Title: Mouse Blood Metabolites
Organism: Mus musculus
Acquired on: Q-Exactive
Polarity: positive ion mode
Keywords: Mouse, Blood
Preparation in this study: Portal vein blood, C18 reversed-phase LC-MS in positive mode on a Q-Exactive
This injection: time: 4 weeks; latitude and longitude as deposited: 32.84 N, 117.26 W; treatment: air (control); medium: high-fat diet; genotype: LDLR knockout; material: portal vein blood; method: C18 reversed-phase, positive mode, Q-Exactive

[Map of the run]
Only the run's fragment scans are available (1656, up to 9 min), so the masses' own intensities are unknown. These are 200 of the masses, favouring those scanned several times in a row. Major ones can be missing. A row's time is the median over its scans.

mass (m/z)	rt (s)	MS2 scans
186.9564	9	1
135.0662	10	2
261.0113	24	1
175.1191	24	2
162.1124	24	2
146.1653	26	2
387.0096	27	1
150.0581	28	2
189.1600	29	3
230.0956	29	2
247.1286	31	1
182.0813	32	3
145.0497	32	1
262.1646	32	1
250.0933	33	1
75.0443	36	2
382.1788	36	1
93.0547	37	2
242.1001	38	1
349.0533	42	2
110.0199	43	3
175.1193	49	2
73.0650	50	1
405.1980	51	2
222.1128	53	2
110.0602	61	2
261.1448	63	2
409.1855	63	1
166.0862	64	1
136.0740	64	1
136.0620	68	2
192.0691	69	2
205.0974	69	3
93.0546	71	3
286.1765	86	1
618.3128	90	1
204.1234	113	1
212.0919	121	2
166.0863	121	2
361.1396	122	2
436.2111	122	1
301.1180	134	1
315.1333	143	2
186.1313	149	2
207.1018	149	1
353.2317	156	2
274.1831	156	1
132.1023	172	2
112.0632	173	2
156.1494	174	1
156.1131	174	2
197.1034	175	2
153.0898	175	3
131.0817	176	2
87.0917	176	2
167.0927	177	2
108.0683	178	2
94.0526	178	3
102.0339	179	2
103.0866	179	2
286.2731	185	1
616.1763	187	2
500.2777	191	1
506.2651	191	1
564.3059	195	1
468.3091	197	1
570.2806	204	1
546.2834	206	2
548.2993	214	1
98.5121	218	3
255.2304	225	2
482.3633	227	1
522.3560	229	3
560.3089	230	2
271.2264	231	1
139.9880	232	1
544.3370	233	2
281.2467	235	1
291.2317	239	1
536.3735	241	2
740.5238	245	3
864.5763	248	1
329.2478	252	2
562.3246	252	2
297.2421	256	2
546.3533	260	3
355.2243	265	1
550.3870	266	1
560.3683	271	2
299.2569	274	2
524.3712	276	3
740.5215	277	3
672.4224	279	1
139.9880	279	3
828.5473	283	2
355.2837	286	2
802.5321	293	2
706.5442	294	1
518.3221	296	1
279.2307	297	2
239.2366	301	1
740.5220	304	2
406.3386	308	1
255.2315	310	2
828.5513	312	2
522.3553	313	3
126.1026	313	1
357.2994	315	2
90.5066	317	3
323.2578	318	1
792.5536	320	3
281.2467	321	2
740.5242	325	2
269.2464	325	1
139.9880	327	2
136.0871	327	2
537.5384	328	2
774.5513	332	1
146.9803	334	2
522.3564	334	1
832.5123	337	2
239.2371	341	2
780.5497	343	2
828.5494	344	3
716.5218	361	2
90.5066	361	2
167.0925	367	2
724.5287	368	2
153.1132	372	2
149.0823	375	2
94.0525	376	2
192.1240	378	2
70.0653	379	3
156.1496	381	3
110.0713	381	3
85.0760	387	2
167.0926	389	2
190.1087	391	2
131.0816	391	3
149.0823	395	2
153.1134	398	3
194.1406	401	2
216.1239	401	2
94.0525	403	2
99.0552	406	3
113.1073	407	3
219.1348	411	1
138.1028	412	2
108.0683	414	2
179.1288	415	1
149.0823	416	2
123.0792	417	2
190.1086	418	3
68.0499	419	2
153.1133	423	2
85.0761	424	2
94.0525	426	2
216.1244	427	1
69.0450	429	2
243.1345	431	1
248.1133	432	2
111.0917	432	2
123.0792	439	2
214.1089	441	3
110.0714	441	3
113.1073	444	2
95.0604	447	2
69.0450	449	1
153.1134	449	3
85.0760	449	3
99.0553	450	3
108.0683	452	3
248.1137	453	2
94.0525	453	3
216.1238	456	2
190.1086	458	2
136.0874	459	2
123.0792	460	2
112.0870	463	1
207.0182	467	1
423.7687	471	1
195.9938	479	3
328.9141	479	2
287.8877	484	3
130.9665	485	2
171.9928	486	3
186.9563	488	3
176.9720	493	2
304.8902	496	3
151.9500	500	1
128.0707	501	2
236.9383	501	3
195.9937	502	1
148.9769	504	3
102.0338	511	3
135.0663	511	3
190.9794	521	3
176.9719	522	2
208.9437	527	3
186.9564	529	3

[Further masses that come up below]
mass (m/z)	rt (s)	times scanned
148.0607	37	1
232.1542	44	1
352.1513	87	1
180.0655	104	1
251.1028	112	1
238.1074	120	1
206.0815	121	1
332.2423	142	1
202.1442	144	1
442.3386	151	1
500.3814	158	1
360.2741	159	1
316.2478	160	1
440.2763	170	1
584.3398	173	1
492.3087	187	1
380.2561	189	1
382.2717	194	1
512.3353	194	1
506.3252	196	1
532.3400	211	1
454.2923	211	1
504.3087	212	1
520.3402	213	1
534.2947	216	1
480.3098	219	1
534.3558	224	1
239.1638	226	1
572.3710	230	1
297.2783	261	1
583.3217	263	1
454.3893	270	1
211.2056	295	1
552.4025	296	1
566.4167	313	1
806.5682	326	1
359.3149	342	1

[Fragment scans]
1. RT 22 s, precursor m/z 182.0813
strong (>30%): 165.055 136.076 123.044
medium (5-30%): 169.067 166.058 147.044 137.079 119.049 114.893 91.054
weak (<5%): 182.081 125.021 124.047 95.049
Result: C9H11NO3, seen as [M+H]+. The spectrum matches Tyrosine, NC(Cc1ccc(O)cc1)C(=O)O (MSI level 2). Compound class: Carboxylic acids and derivatives.
Assigned peaks: 91.054: C7H7+ (C2H5NO3 lost); 95.049: C6H7O+ (C3H5NO2 lost); 119.049: C8H7O+ (CH5NO2 lost); 123.044: C7H7O2+ (C2H5NO lost); 136.076: C8H10NO+ (CH2O2 lost); 147.044: C9H7O2+ (H2O + NH3 lost); 165.055: C9H9O3+ (NH3 lost); 182.081: C9H12NO3+ (precursor)

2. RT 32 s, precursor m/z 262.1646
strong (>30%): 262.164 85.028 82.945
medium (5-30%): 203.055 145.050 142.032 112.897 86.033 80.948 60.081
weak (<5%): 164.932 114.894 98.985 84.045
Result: Lipid: CAR 5:0;O (C12H23NO5, [M+H]+).
Assigned peaks: 60.081: C3H10N+; 85.028: C4H5O2+; 145.050: C6H9O4+; 262.164: C12H24NO5+ (precursor)

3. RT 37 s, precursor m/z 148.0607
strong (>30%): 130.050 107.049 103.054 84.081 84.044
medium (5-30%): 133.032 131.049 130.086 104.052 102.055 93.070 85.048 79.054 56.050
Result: C5H9NO4, seen as [M+H]+; assigned to glutamic acid, NC(CCC(=O)O)C(=O)O.

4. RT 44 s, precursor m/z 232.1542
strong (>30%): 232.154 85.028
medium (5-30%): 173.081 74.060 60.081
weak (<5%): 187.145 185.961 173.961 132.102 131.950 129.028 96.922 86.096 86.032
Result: Lipid CAR 4:0 (C11H21NO4, [M+H]+), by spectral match. Compound class: acylcarnitine.
Assigned peaks: 60.081: C3H10N+; 85.028: C4H5O2+; 173.081: C8H13O4+ (C3H9N lost); 232.154: C11H22NO4+ (precursor)

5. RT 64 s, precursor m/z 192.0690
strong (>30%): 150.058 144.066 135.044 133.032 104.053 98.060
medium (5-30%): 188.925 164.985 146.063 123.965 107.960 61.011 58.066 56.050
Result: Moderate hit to N-acetyl-dl-methionine, CSCCC(NC(C)=O)C(=O)O; C7H13NO3S as [M+H]+. The formula is firmer than the structure. The spectrum does not separate it from CCCC(=O)NC(CS)C(=O)O. Belongs to Organic acids and derivatives > Carboxylic acids and derivatives.
Assigned peaks: 56.050: C3H6N+; 58.066: C3H8N+; 61.011: C2H5S+; 98.060: C5H8NO+ (C2H6O2S lost); 104.053: C4H10NS+ (C3H4O3 lost); 133.032: C5H9O2S+ (C2H5NO lost); 144.066: C6H10NO3+ (CH4S lost); 146.063: C6H12NOS+ (CH2O2 lost); 150.058: C5H12NO2S+ (C2H2O lost)

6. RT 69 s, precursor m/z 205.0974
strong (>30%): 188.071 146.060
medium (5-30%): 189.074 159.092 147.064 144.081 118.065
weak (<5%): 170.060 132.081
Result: C11H12N2O2, seen as [M+H]+. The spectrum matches Tryptophan, NC(Cc1c[nH]c2ccccc12)C(=O)O (MSI level 2). Ambiguous: O=C(O)CNCc1c[nH]c2ccccc12 fits too. Compound class: Organoheterocyclic compounds > Indoles and derivatives.
Assigned peaks: 118.065: C8H8N+ (C3H5NO2 lost); 132.081: C9H10N+ (C2H3NO2 lost); 144.081: C10H10N+ (CH3NO2 lost); 146.060: C9H8NO+ (C2H5NO lost); 159.092: C10H11N2+ (CH2O2 lost); 170.060: C11H8NO+ (H2O + NH3 lost); 188.071: C11H10NO2+ (NH3 lost)

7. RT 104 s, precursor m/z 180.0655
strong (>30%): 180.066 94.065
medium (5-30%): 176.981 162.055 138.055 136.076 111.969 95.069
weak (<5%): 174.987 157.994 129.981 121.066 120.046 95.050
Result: [M+H]+ of C9H9NO3, probably 4-Acetamidobenzoic acid, CC(=O)Nc1ccc(C(=O)O)cc1. (p = 0.89). Class: Benzene and substituted derivatives.
Candidates for C9H9NO3 [M+H]+, with the chance of each: 4-Acetamidobenzoic acid, CC(=O)Nc1ccc(C(=O)O)cc1, p=89%; other, p=11%
Assigned peaks: 94.065: C6H8N+ (C3H2O3 lost); 136.076: C8H10NO+ (CO2 lost); 138.055: C7H8NO2+ (C2H2O lost); 162.055: C9H8NO2+ (H2O lost); 180.066: C9H10NO3+ (precursor)

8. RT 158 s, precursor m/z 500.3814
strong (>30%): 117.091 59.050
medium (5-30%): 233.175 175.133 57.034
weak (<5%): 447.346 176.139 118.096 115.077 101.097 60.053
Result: [M+NH4]+ of C24H50O9, probably PPG (8), CC(O)COC(C)COC(C)COC(C)COC(C)COC(C)COC(C)COC(C)CO. (p = 0.72). Class: Organooxygen compounds.
Candidates for C24H50O9 [M+NH4]+, with the chance of each: PPG (8), CC(O)COC(C)COC(C)COC(C)COC(C)COC(C)COC(C)COC(C)CO, p=72%; CC(O)COC(C)COC(C)COC(C)COCC(C)OCC(C)OCC(C)OCC(C)O, p=6%; other, p=22%
Assigned peaks: 57.034: C3H5O+; 59.050: C3H7O+; 117.091: C6H13O2+; 175.133: C9H19O3+; 233.175: C12H25O4+

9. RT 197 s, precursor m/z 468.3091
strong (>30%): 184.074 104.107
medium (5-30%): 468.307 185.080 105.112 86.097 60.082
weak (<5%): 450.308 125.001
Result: LPC 14:0, C22H46NO7P, [M+H]+; lysophosphatidylcholine by its class-specific fragments.
Assigned peaks: 60.082: C3H10N+; 86.097: C5H12N+; 104.107: C5H14NO+; 184.074: C5H15NO4P+; 468.307: C22H47NO7P+ (precursor)

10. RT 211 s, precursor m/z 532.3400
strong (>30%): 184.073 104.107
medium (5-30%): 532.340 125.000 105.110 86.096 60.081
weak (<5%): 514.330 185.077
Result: [M+H]+ of LPC 19:3, C27H50NO7P (rule-based lipid annotation).
Assigned peaks: 60.081: C3H10N+; 86.096: C5H12N+; 104.107: C5H14NO+; 125.000: C2H6O4P+; 184.073: C5H15NO4P+; 532.340: C27H51NO7P+ (precursor)

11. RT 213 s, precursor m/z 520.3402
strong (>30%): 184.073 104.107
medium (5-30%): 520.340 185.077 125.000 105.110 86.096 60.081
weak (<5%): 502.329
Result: lysophosphatidylcholine; LPC 18:2; C26H50NO7P; [M+H]+.
Assigned peaks: 60.081: C3H10N+; 86.096: C5H12N+; 104.107: C5H14NO+; 125.000: C2H6O4P+; 184.073: C5H15NO4P+; 502.329: C26H49NO6P+ (H2O lost); 520.340: C26H51NO7P+ (precursor)

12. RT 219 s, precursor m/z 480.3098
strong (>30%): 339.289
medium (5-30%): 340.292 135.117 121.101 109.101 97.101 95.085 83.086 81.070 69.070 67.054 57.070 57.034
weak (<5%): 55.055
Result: LPE 18:1, C23H46NO7P, [M+H]+; lysophosphatidylethanolamine by its class-specific fragments.
Assigned peaks: 55.055: C4H7+; 57.034: C3H5O+; 57.070: C4H9+; 67.054: C5H7+; 69.070: C5H9+; 81.070: C6H9+; 83.086: C6H11+; 95.085: C7H11+; 97.101: C7H13+; 109.101: C8H13+; 121.101: C9H13+; 135.117: C10H15+; 339.289: C21H39O3+

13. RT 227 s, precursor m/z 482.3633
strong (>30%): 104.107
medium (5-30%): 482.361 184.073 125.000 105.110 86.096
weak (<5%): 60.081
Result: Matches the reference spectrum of LPC O-16:0: C24H52NO6P, ion [M+H]+. (ether lysophosphatidylcholine).
Assigned peaks: 60.081: C3H10N+; 86.096: C5H12N+; 104.107: C5H14NO+; 125.000: C2H6O4P+; 184.073: C5H15NO4P+; 482.361: C24H53NO6P+ (precursor)

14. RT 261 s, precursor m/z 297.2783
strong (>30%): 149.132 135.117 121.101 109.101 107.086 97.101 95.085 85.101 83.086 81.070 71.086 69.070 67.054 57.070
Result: Tentatively the lipid FA 18:1 methyl ester (C19H36O2, [M+H]+). (p = 0.62).
Assigned peaks: 57.070: C4H9+; 67.054: C5H7+; 69.070: C5H9+; 71.086: C5H11+; 81.070: C6H9+; 83.086: C6H11+; 85.101: C6H13+; 95.085: C7H11+; 97.101: C7H13+; 107.086: C8H11+; 109.101: C8H13+; 121.101: C9H13+; 135.117: C10H15+; 149.132: C11H17+

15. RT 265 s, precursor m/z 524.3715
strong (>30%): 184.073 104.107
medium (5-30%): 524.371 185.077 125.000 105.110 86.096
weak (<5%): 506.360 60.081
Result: lysophosphatidylcholine; LPC 18:0; C26H54NO7P; [M+H]+.
Assigned peaks: 60.081: C3H10N+; 86.096: C5H12N+; 104.107: C5H14NO+; 125.000: C2H6O4P+; 184.073: C5H15NO4P+; 524.371: C26H55NO7P+ (precursor)

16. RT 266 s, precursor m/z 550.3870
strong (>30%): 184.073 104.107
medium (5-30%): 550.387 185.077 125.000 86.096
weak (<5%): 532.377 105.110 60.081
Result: LPC 20:1, C28H56NO7P, [M+H]+; lysophosphatidylcholine by its class-specific fragments.
Assigned peaks: 60.081: C3H10N+; 86.096: C5H12N+; 104.107: C5H14NO+; 125.000: C2H6O4P+; 184.073: C5H15NO4P+; 550.387: C28H57NO7P+ (precursor)

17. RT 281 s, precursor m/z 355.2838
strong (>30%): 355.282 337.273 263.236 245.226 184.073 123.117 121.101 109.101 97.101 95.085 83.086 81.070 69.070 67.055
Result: Level 3: C21H38O4 | [M+H]+ | MG 18:2 or isomer. (monoacylglycerol).
Assigned peaks: 81.070: C6H9+; 83.086: C6H11+; 95.085: C7H11+; 97.101: C7H13+; 109.101: C8H13+; 121.101: C9H13+; 123.117: C9H15+; 245.226: C18H29+; 263.236: C18H31O+ (C3H8O3 lost); 337.273: C21H37O3+ (H2O lost); 355.282: C21H39O4+ (precursor)

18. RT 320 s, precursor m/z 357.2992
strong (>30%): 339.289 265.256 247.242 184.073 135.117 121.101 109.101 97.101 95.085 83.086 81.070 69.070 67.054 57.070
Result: C21H40O4, seen as [M+H]+: MG 18:1. Compound class: monoacylglycerol.
Assigned peaks: 57.070: C4H9+; 67.054: C5H7+; 69.070: C5H9+; 81.070: C6H9+; 83.086: C6H11+; 95.085: C7H11+; 97.101: C7H13+; 109.101: C8H13+; 121.101: C9H13+; 135.117: C10H15+; 247.242: C18H31+; 339.289: C21H39O3+ (H2O lost)

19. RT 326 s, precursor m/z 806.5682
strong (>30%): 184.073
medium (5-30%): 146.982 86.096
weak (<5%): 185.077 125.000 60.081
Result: [M+H]+ of PC 38:6, C46H80NO8P. (p = 0.97).
Assigned peaks: 86.096: C5H12N+; 125.000: C2H6O4P+; 184.073: C5H15NO4P+

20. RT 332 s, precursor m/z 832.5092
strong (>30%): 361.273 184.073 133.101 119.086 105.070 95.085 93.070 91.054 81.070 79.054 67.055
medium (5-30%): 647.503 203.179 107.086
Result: Likely the lipid PS 40:8 (C46H74NO10P, [M+H]+). (p = 0.75).
Assigned peaks: 67.055: C5H7+; 79.054: C6H7+; 81.070: C6H9+; 91.054: C7H7+; 93.070: C7H9+; 95.085: C7H11+; 105.070: C8H9+; 107.086: C8H11+; 119.086: C9H11+; 133.101: C10H13+; 184.073: C5H15NO4P+; 203.179: C15H23+; 361.273: C23H37O3+

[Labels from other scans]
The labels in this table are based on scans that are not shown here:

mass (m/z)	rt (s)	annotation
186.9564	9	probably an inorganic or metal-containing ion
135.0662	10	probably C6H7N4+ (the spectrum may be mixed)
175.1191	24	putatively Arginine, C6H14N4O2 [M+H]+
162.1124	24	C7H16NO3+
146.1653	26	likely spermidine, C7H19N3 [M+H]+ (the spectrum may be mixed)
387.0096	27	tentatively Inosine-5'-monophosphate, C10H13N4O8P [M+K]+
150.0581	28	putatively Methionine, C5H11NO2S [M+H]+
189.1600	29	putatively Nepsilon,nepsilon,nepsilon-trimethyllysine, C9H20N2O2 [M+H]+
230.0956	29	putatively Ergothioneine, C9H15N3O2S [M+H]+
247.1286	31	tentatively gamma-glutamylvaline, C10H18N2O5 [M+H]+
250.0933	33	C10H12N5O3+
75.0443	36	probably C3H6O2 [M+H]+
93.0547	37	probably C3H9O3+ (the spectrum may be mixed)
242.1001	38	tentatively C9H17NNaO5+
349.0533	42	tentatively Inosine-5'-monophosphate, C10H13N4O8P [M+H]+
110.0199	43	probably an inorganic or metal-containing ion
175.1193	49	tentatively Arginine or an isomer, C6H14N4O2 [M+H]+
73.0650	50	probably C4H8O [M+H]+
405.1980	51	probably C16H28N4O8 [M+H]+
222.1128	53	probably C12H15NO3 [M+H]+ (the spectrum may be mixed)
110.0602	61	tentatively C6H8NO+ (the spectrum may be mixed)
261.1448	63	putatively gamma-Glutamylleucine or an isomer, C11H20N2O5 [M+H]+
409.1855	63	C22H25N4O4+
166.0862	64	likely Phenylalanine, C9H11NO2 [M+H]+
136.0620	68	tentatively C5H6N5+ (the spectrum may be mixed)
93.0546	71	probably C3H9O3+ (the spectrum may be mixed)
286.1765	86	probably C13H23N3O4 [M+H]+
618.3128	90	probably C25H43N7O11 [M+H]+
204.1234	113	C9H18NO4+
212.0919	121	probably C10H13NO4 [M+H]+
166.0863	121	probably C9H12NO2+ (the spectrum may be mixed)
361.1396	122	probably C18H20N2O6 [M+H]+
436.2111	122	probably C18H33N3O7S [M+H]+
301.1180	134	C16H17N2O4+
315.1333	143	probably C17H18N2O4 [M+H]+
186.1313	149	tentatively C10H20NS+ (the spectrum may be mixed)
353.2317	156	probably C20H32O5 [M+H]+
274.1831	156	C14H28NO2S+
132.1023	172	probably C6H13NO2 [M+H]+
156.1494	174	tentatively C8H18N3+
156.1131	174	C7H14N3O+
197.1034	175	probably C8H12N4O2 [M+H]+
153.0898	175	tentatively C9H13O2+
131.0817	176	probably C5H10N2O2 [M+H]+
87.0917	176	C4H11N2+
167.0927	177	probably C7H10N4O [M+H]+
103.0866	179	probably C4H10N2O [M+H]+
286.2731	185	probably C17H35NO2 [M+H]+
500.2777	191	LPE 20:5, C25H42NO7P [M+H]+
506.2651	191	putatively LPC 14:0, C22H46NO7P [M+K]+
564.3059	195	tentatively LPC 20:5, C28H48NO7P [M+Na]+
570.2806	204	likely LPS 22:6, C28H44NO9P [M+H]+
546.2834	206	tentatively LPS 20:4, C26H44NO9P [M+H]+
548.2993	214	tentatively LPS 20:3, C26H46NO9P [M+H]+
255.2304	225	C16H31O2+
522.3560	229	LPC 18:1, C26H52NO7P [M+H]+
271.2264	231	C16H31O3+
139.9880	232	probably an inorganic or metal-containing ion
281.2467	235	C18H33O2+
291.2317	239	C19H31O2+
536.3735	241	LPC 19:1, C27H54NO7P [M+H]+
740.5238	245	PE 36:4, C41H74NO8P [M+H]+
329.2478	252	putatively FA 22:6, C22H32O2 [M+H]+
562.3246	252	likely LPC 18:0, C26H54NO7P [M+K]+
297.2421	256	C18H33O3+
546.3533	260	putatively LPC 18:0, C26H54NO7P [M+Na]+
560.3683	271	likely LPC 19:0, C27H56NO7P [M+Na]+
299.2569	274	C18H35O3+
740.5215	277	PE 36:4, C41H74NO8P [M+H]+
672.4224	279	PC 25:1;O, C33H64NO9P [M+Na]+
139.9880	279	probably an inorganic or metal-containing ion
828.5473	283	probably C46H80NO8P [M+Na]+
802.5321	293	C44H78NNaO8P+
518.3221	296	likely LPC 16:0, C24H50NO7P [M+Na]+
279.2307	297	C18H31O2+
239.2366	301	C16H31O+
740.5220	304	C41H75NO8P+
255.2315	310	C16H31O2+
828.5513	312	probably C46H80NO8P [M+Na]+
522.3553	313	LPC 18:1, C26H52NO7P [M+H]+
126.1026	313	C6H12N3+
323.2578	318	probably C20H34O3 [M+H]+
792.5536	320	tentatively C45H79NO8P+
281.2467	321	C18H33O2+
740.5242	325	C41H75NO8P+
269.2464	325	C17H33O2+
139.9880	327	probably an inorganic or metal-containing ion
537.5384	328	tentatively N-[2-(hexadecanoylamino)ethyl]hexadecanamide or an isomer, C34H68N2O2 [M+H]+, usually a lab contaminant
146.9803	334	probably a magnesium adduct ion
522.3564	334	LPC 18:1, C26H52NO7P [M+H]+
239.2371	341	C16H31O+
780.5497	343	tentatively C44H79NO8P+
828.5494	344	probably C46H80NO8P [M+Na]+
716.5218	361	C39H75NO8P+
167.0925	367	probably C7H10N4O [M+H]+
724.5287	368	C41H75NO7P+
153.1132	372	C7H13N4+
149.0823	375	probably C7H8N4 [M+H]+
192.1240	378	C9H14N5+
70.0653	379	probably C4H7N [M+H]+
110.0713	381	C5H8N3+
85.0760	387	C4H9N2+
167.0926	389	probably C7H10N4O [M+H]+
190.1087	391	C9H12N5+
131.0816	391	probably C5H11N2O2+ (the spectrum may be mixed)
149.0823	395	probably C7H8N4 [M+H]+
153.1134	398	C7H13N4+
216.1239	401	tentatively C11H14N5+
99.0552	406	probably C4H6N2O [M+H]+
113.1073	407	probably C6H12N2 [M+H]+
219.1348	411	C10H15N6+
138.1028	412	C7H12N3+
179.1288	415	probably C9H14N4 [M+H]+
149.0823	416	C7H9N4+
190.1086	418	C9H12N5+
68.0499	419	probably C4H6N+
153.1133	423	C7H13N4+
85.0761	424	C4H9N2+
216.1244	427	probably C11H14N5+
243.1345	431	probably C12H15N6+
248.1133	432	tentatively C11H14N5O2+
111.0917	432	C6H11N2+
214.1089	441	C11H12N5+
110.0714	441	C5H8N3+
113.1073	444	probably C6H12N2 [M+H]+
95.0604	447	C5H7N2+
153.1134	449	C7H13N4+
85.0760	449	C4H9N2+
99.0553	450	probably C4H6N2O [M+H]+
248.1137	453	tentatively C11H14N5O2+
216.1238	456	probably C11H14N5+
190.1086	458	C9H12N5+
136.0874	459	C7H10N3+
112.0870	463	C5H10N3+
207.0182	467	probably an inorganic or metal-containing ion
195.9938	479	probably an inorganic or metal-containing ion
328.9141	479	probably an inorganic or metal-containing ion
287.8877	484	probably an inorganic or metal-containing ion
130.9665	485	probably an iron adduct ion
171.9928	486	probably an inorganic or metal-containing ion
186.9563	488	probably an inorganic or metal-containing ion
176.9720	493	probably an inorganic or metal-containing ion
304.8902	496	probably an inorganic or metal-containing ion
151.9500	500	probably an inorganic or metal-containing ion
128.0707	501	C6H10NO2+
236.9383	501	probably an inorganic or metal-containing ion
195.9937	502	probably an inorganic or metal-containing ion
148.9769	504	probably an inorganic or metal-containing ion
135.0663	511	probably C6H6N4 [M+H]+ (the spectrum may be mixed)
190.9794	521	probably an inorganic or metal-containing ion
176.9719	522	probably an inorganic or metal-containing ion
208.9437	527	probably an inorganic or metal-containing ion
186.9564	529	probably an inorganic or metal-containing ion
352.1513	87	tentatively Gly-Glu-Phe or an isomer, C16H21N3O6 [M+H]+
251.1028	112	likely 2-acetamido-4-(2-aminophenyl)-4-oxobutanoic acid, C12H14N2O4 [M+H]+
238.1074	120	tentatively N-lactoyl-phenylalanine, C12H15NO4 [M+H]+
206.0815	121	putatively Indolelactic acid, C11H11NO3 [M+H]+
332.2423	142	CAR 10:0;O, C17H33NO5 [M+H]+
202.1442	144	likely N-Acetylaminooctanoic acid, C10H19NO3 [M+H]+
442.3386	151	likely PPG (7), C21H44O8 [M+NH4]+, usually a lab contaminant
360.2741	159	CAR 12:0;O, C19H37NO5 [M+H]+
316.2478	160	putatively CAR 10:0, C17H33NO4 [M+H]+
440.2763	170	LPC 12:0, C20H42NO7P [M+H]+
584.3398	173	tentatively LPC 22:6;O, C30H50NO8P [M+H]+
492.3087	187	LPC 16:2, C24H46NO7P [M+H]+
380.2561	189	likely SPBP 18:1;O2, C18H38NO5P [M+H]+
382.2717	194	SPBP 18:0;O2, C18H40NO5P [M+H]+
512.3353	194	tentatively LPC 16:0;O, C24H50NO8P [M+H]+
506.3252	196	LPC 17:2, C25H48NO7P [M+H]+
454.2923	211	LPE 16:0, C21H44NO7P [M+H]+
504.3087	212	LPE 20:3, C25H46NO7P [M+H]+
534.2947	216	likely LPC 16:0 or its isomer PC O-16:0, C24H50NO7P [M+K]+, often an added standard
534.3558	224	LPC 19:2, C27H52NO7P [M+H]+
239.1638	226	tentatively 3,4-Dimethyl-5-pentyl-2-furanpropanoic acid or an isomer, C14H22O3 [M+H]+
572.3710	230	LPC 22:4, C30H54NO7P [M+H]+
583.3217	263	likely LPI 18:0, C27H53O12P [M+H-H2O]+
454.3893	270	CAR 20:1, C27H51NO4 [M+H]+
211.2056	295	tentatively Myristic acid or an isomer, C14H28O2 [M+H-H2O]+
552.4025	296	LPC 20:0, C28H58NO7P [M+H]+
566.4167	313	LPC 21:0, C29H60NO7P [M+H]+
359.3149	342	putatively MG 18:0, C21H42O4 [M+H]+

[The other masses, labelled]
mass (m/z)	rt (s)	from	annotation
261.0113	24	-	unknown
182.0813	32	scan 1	putatively Tyrosine, C9H11NO3 [M+H]+
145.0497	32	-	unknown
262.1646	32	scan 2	CAR 5:0;O, C12H23NO5 [M+H]+
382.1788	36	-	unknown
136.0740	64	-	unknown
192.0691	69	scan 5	tentatively N-acetyl-dl-methionine or an isomer, C7H13NO3S [M+H]+
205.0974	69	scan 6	putatively Tryptophan or an isomer, C11H12N2O2 [M+H]+
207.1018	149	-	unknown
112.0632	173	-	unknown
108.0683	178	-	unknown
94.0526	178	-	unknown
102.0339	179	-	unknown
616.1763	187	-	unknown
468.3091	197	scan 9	LPC 14:0, C22H46NO7P [M+H]+
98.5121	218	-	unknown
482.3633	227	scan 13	putatively LPC O-16:0, C24H52NO6P [M+H]+
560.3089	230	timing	probably [M+K]+ of the molecule that gives 522.3560 (LPC 18:1)
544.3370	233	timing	probably [M+Na]+ of the molecule that gives 522.3560 (LPC 18:1)
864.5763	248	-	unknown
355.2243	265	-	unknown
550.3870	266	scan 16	LPC 20:1, C28H56NO7P [M+H]+
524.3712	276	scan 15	LPC 18:0, C26H54NO7P [M+H]+
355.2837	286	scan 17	tentatively MG 18:2 or an isomer, C21H38O4 [M+H]+
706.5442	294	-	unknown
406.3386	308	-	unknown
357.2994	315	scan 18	putatively MG 18:1, C21H40O4 [M+H]+
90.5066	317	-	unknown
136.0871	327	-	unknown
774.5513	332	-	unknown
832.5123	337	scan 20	likely PS 40:8, C46H74NO10P [M+H]+
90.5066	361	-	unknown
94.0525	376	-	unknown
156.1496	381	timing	probably [2M+NH4]+ of the molecule that gives 70.0653 (C4H7N)
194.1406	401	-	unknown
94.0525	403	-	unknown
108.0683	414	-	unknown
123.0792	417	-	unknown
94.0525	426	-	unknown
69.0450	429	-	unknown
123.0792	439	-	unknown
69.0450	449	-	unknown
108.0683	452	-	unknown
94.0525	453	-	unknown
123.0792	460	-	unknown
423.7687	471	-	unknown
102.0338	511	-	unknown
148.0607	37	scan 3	likely glutamic acid, C5H9NO4 [M+H]+
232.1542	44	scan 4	putatively CAR 4:0, C11H21NO4 [M+H]+
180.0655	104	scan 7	likely 4-Acetamidobenzoic acid, C9H9NO3 [M+H]+
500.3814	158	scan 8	likely PPG (8), C24H50O9 [M+NH4]+, usually a lab contaminant
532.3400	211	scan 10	LPC 19:3, C27H50NO7P [M+H]+
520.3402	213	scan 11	LPC 18:2, C26H50NO7P [M+H]+
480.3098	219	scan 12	LPE 18:1, C23H46NO7P [M+H]+
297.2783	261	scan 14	tentatively FA 18:1 methyl ester, C19H36O2 [M+H]+
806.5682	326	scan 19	PC 38:6, C46H80NO8P [M+H]+

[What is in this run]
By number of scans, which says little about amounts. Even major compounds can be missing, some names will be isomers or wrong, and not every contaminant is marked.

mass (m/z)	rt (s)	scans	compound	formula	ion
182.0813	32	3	putatively Tyrosine	C9H11NO3	[M+H]+
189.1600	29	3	putatively Nepsilon,nepsilon,nepsilon-trimethyllysine	C9H20N2O2	[M+H]+
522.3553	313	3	LPC 18:1	C26H52NO7P	[M+H]+
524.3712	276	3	LPC 18:0	C26H54NO7P	[M+H]+
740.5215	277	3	PE 36:4	C41H74NO8P	[M+H]+
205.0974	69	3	putatively Tryptophan or an isomer	C11H12N2O2	[M+H]+
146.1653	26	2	likely spermidine (the spectrum may be mixed)	C7H19N3	[M+H]+
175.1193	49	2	tentatively Arginine or an isomer	C6H14N4O2	[M+H]+
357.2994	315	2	putatively MG 18:1	C21H40O4	[M+H]+
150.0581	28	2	putatively Methionine	C5H11NO2S	[M+H]+
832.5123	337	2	likely PS 40:8	C46H74NO10P	[M+H]+
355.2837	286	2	tentatively MG 18:2 or an isomer	C21H38O4	[M+H]+
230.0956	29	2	putatively Ergothioneine	C9H15N3O2S	[M+H]+
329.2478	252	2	putatively FA 22:6	C22H32O2	[M+H]+
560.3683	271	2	likely LPC 19:0	C27H56NO7P	[M+Na]+
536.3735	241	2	LPC 19:1	C27H54NO7P	[M+H]+
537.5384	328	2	tentatively N-[2-(hexadecanoylamino)ethyl]hexadecanamide or an isomer, usually a lab contaminant	C34H68N2O2	[M+H]+
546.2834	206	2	tentatively LPS 20:4	C26H44NO9P	[M+H]+
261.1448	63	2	putatively gamma-Glutamylleucine or an isomer	C11H20N2O5	[M+H]+
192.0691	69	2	tentatively N-acetyl-dl-methionine or an isomer	C7H13NO3S	[M+H]+
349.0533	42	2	tentatively Inosine-5'-monophosphate	C10H13N4O8P	[M+H]+
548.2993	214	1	tentatively LPS 20:3	C26H46NO9P	[M+H]+
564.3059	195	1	tentatively LPC 20:5	C28H48NO7P	[M+Na]+
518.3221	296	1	likely LPC 16:0	C24H50NO7P	[M+Na]+
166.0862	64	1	likely Phenylalanine	C9H11NO2	[M+H]+
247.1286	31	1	tentatively gamma-glutamylvaline	C10H18N2O5	[M+H]+
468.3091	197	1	LPC 14:0	C22H46NO7P	[M+H]+
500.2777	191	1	LPE 20:5	C25H42NO7P	[M+H]+
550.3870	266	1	LPC 20:1	C28H56NO7P	[M+H]+
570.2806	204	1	likely LPS 22:6	C28H44NO9P	[M+H]+
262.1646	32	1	CAR 5:0;O	C12H23NO5	[M+H]+
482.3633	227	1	putatively LPC O-16:0	C24H52NO6P	[M+H]+
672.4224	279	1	PC 25:1;O	C33H64NO9P	[M+Na]+
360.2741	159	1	CAR 12:0;O	C19H37NO5	[M+H]+
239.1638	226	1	tentatively 3,4-Dimethyl-5-pentyl-2-furanpropanoic acid or an isomer	C14H22O3	[M+H]+
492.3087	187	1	LPC 16:2	C24H46NO7P	[M+H]+
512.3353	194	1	tentatively LPC 16:0;O	C24H50NO8P	[M+H]+
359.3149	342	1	putatively MG 18:0	C21H42O4	[M+H]+
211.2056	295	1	tentatively Myristic acid or an isomer	C14H28O2	[M+H-H2O]+
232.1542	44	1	putatively CAR 4:0	C11H21NO4	[M+H]+
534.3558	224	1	LPC 19:2	C27H52NO7P	[M+H]+
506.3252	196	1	LPC 17:2	C25H48NO7P	[M+H]+
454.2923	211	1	LPE 16:0	C21H44NO7P	[M+H]+
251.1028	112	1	likely 2-acetamido-4-(2-aminophenyl)-4-oxobutanoic acid	C12H14N2O4	[M+H]+
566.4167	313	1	LPC 21:0	C29H60NO7P	[M+H]+
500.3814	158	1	likely PPG (8), usually a lab contaminant	C24H50O9	[M+NH4]+
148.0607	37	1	likely glutamic acid	C5H9NO4	[M+H]+
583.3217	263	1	likely LPI 18:0	C27H53O12P	[M+H-H2O]+
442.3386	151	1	likely PPG (7), usually a lab contaminant	C21H44O8	[M+NH4]+
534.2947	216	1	likely LPC 16:0 or its isomer PC O-16:0, often an added standard	C24H50NO7P	[M+K]+
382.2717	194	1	SPBP 18:0;O2	C18H40NO5P	[M+H]+
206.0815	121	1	putatively Indolelactic acid	C11H11NO3	[M+H]+
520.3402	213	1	LPC 18:2	C26H50NO7P	[M+H]+
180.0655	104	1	likely 4-Acetamidobenzoic acid	C9H9NO3	[M+H]+
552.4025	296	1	LPC 20:0	C28H58NO7P	[M+H]+
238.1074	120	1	tentatively N-lactoyl-phenylalanine	C12H15NO4	[M+H]+
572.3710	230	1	LPC 22:4	C30H54NO7P	[M+H]+
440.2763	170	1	LPC 12:0	C20H42NO7P	[M+H]+
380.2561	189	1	likely SPBP 18:1;O2	C18H38NO5P	[M+H]+
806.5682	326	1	PC 38:6	C46H80NO8P	[M+H]+
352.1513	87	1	tentatively Gly-Glu-Phe or an isomer	C16H21N3O6	[M+H]+
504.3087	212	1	LPE 20:3	C25H46NO7P	[M+H]+
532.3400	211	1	LPC 19:3	C27H50NO7P	[M+H]+
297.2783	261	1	tentatively FA 18:1 methyl ester	C19H36O2	[M+H]+
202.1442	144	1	likely N-Acetylaminooctanoic acid	C10H19NO3	[M+H]+
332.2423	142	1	CAR 10:0;O	C17H33NO5	[M+H]+
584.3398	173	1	tentatively LPC 22:6;O	C30H50NO8P	[M+H]+
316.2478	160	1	putatively CAR 10:0	C17H33NO4	[M+H]+
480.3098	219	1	LPE 18:1	C23H46NO7P	[M+H]+
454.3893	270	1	CAR 20:1	C27H51NO4	[M+H]+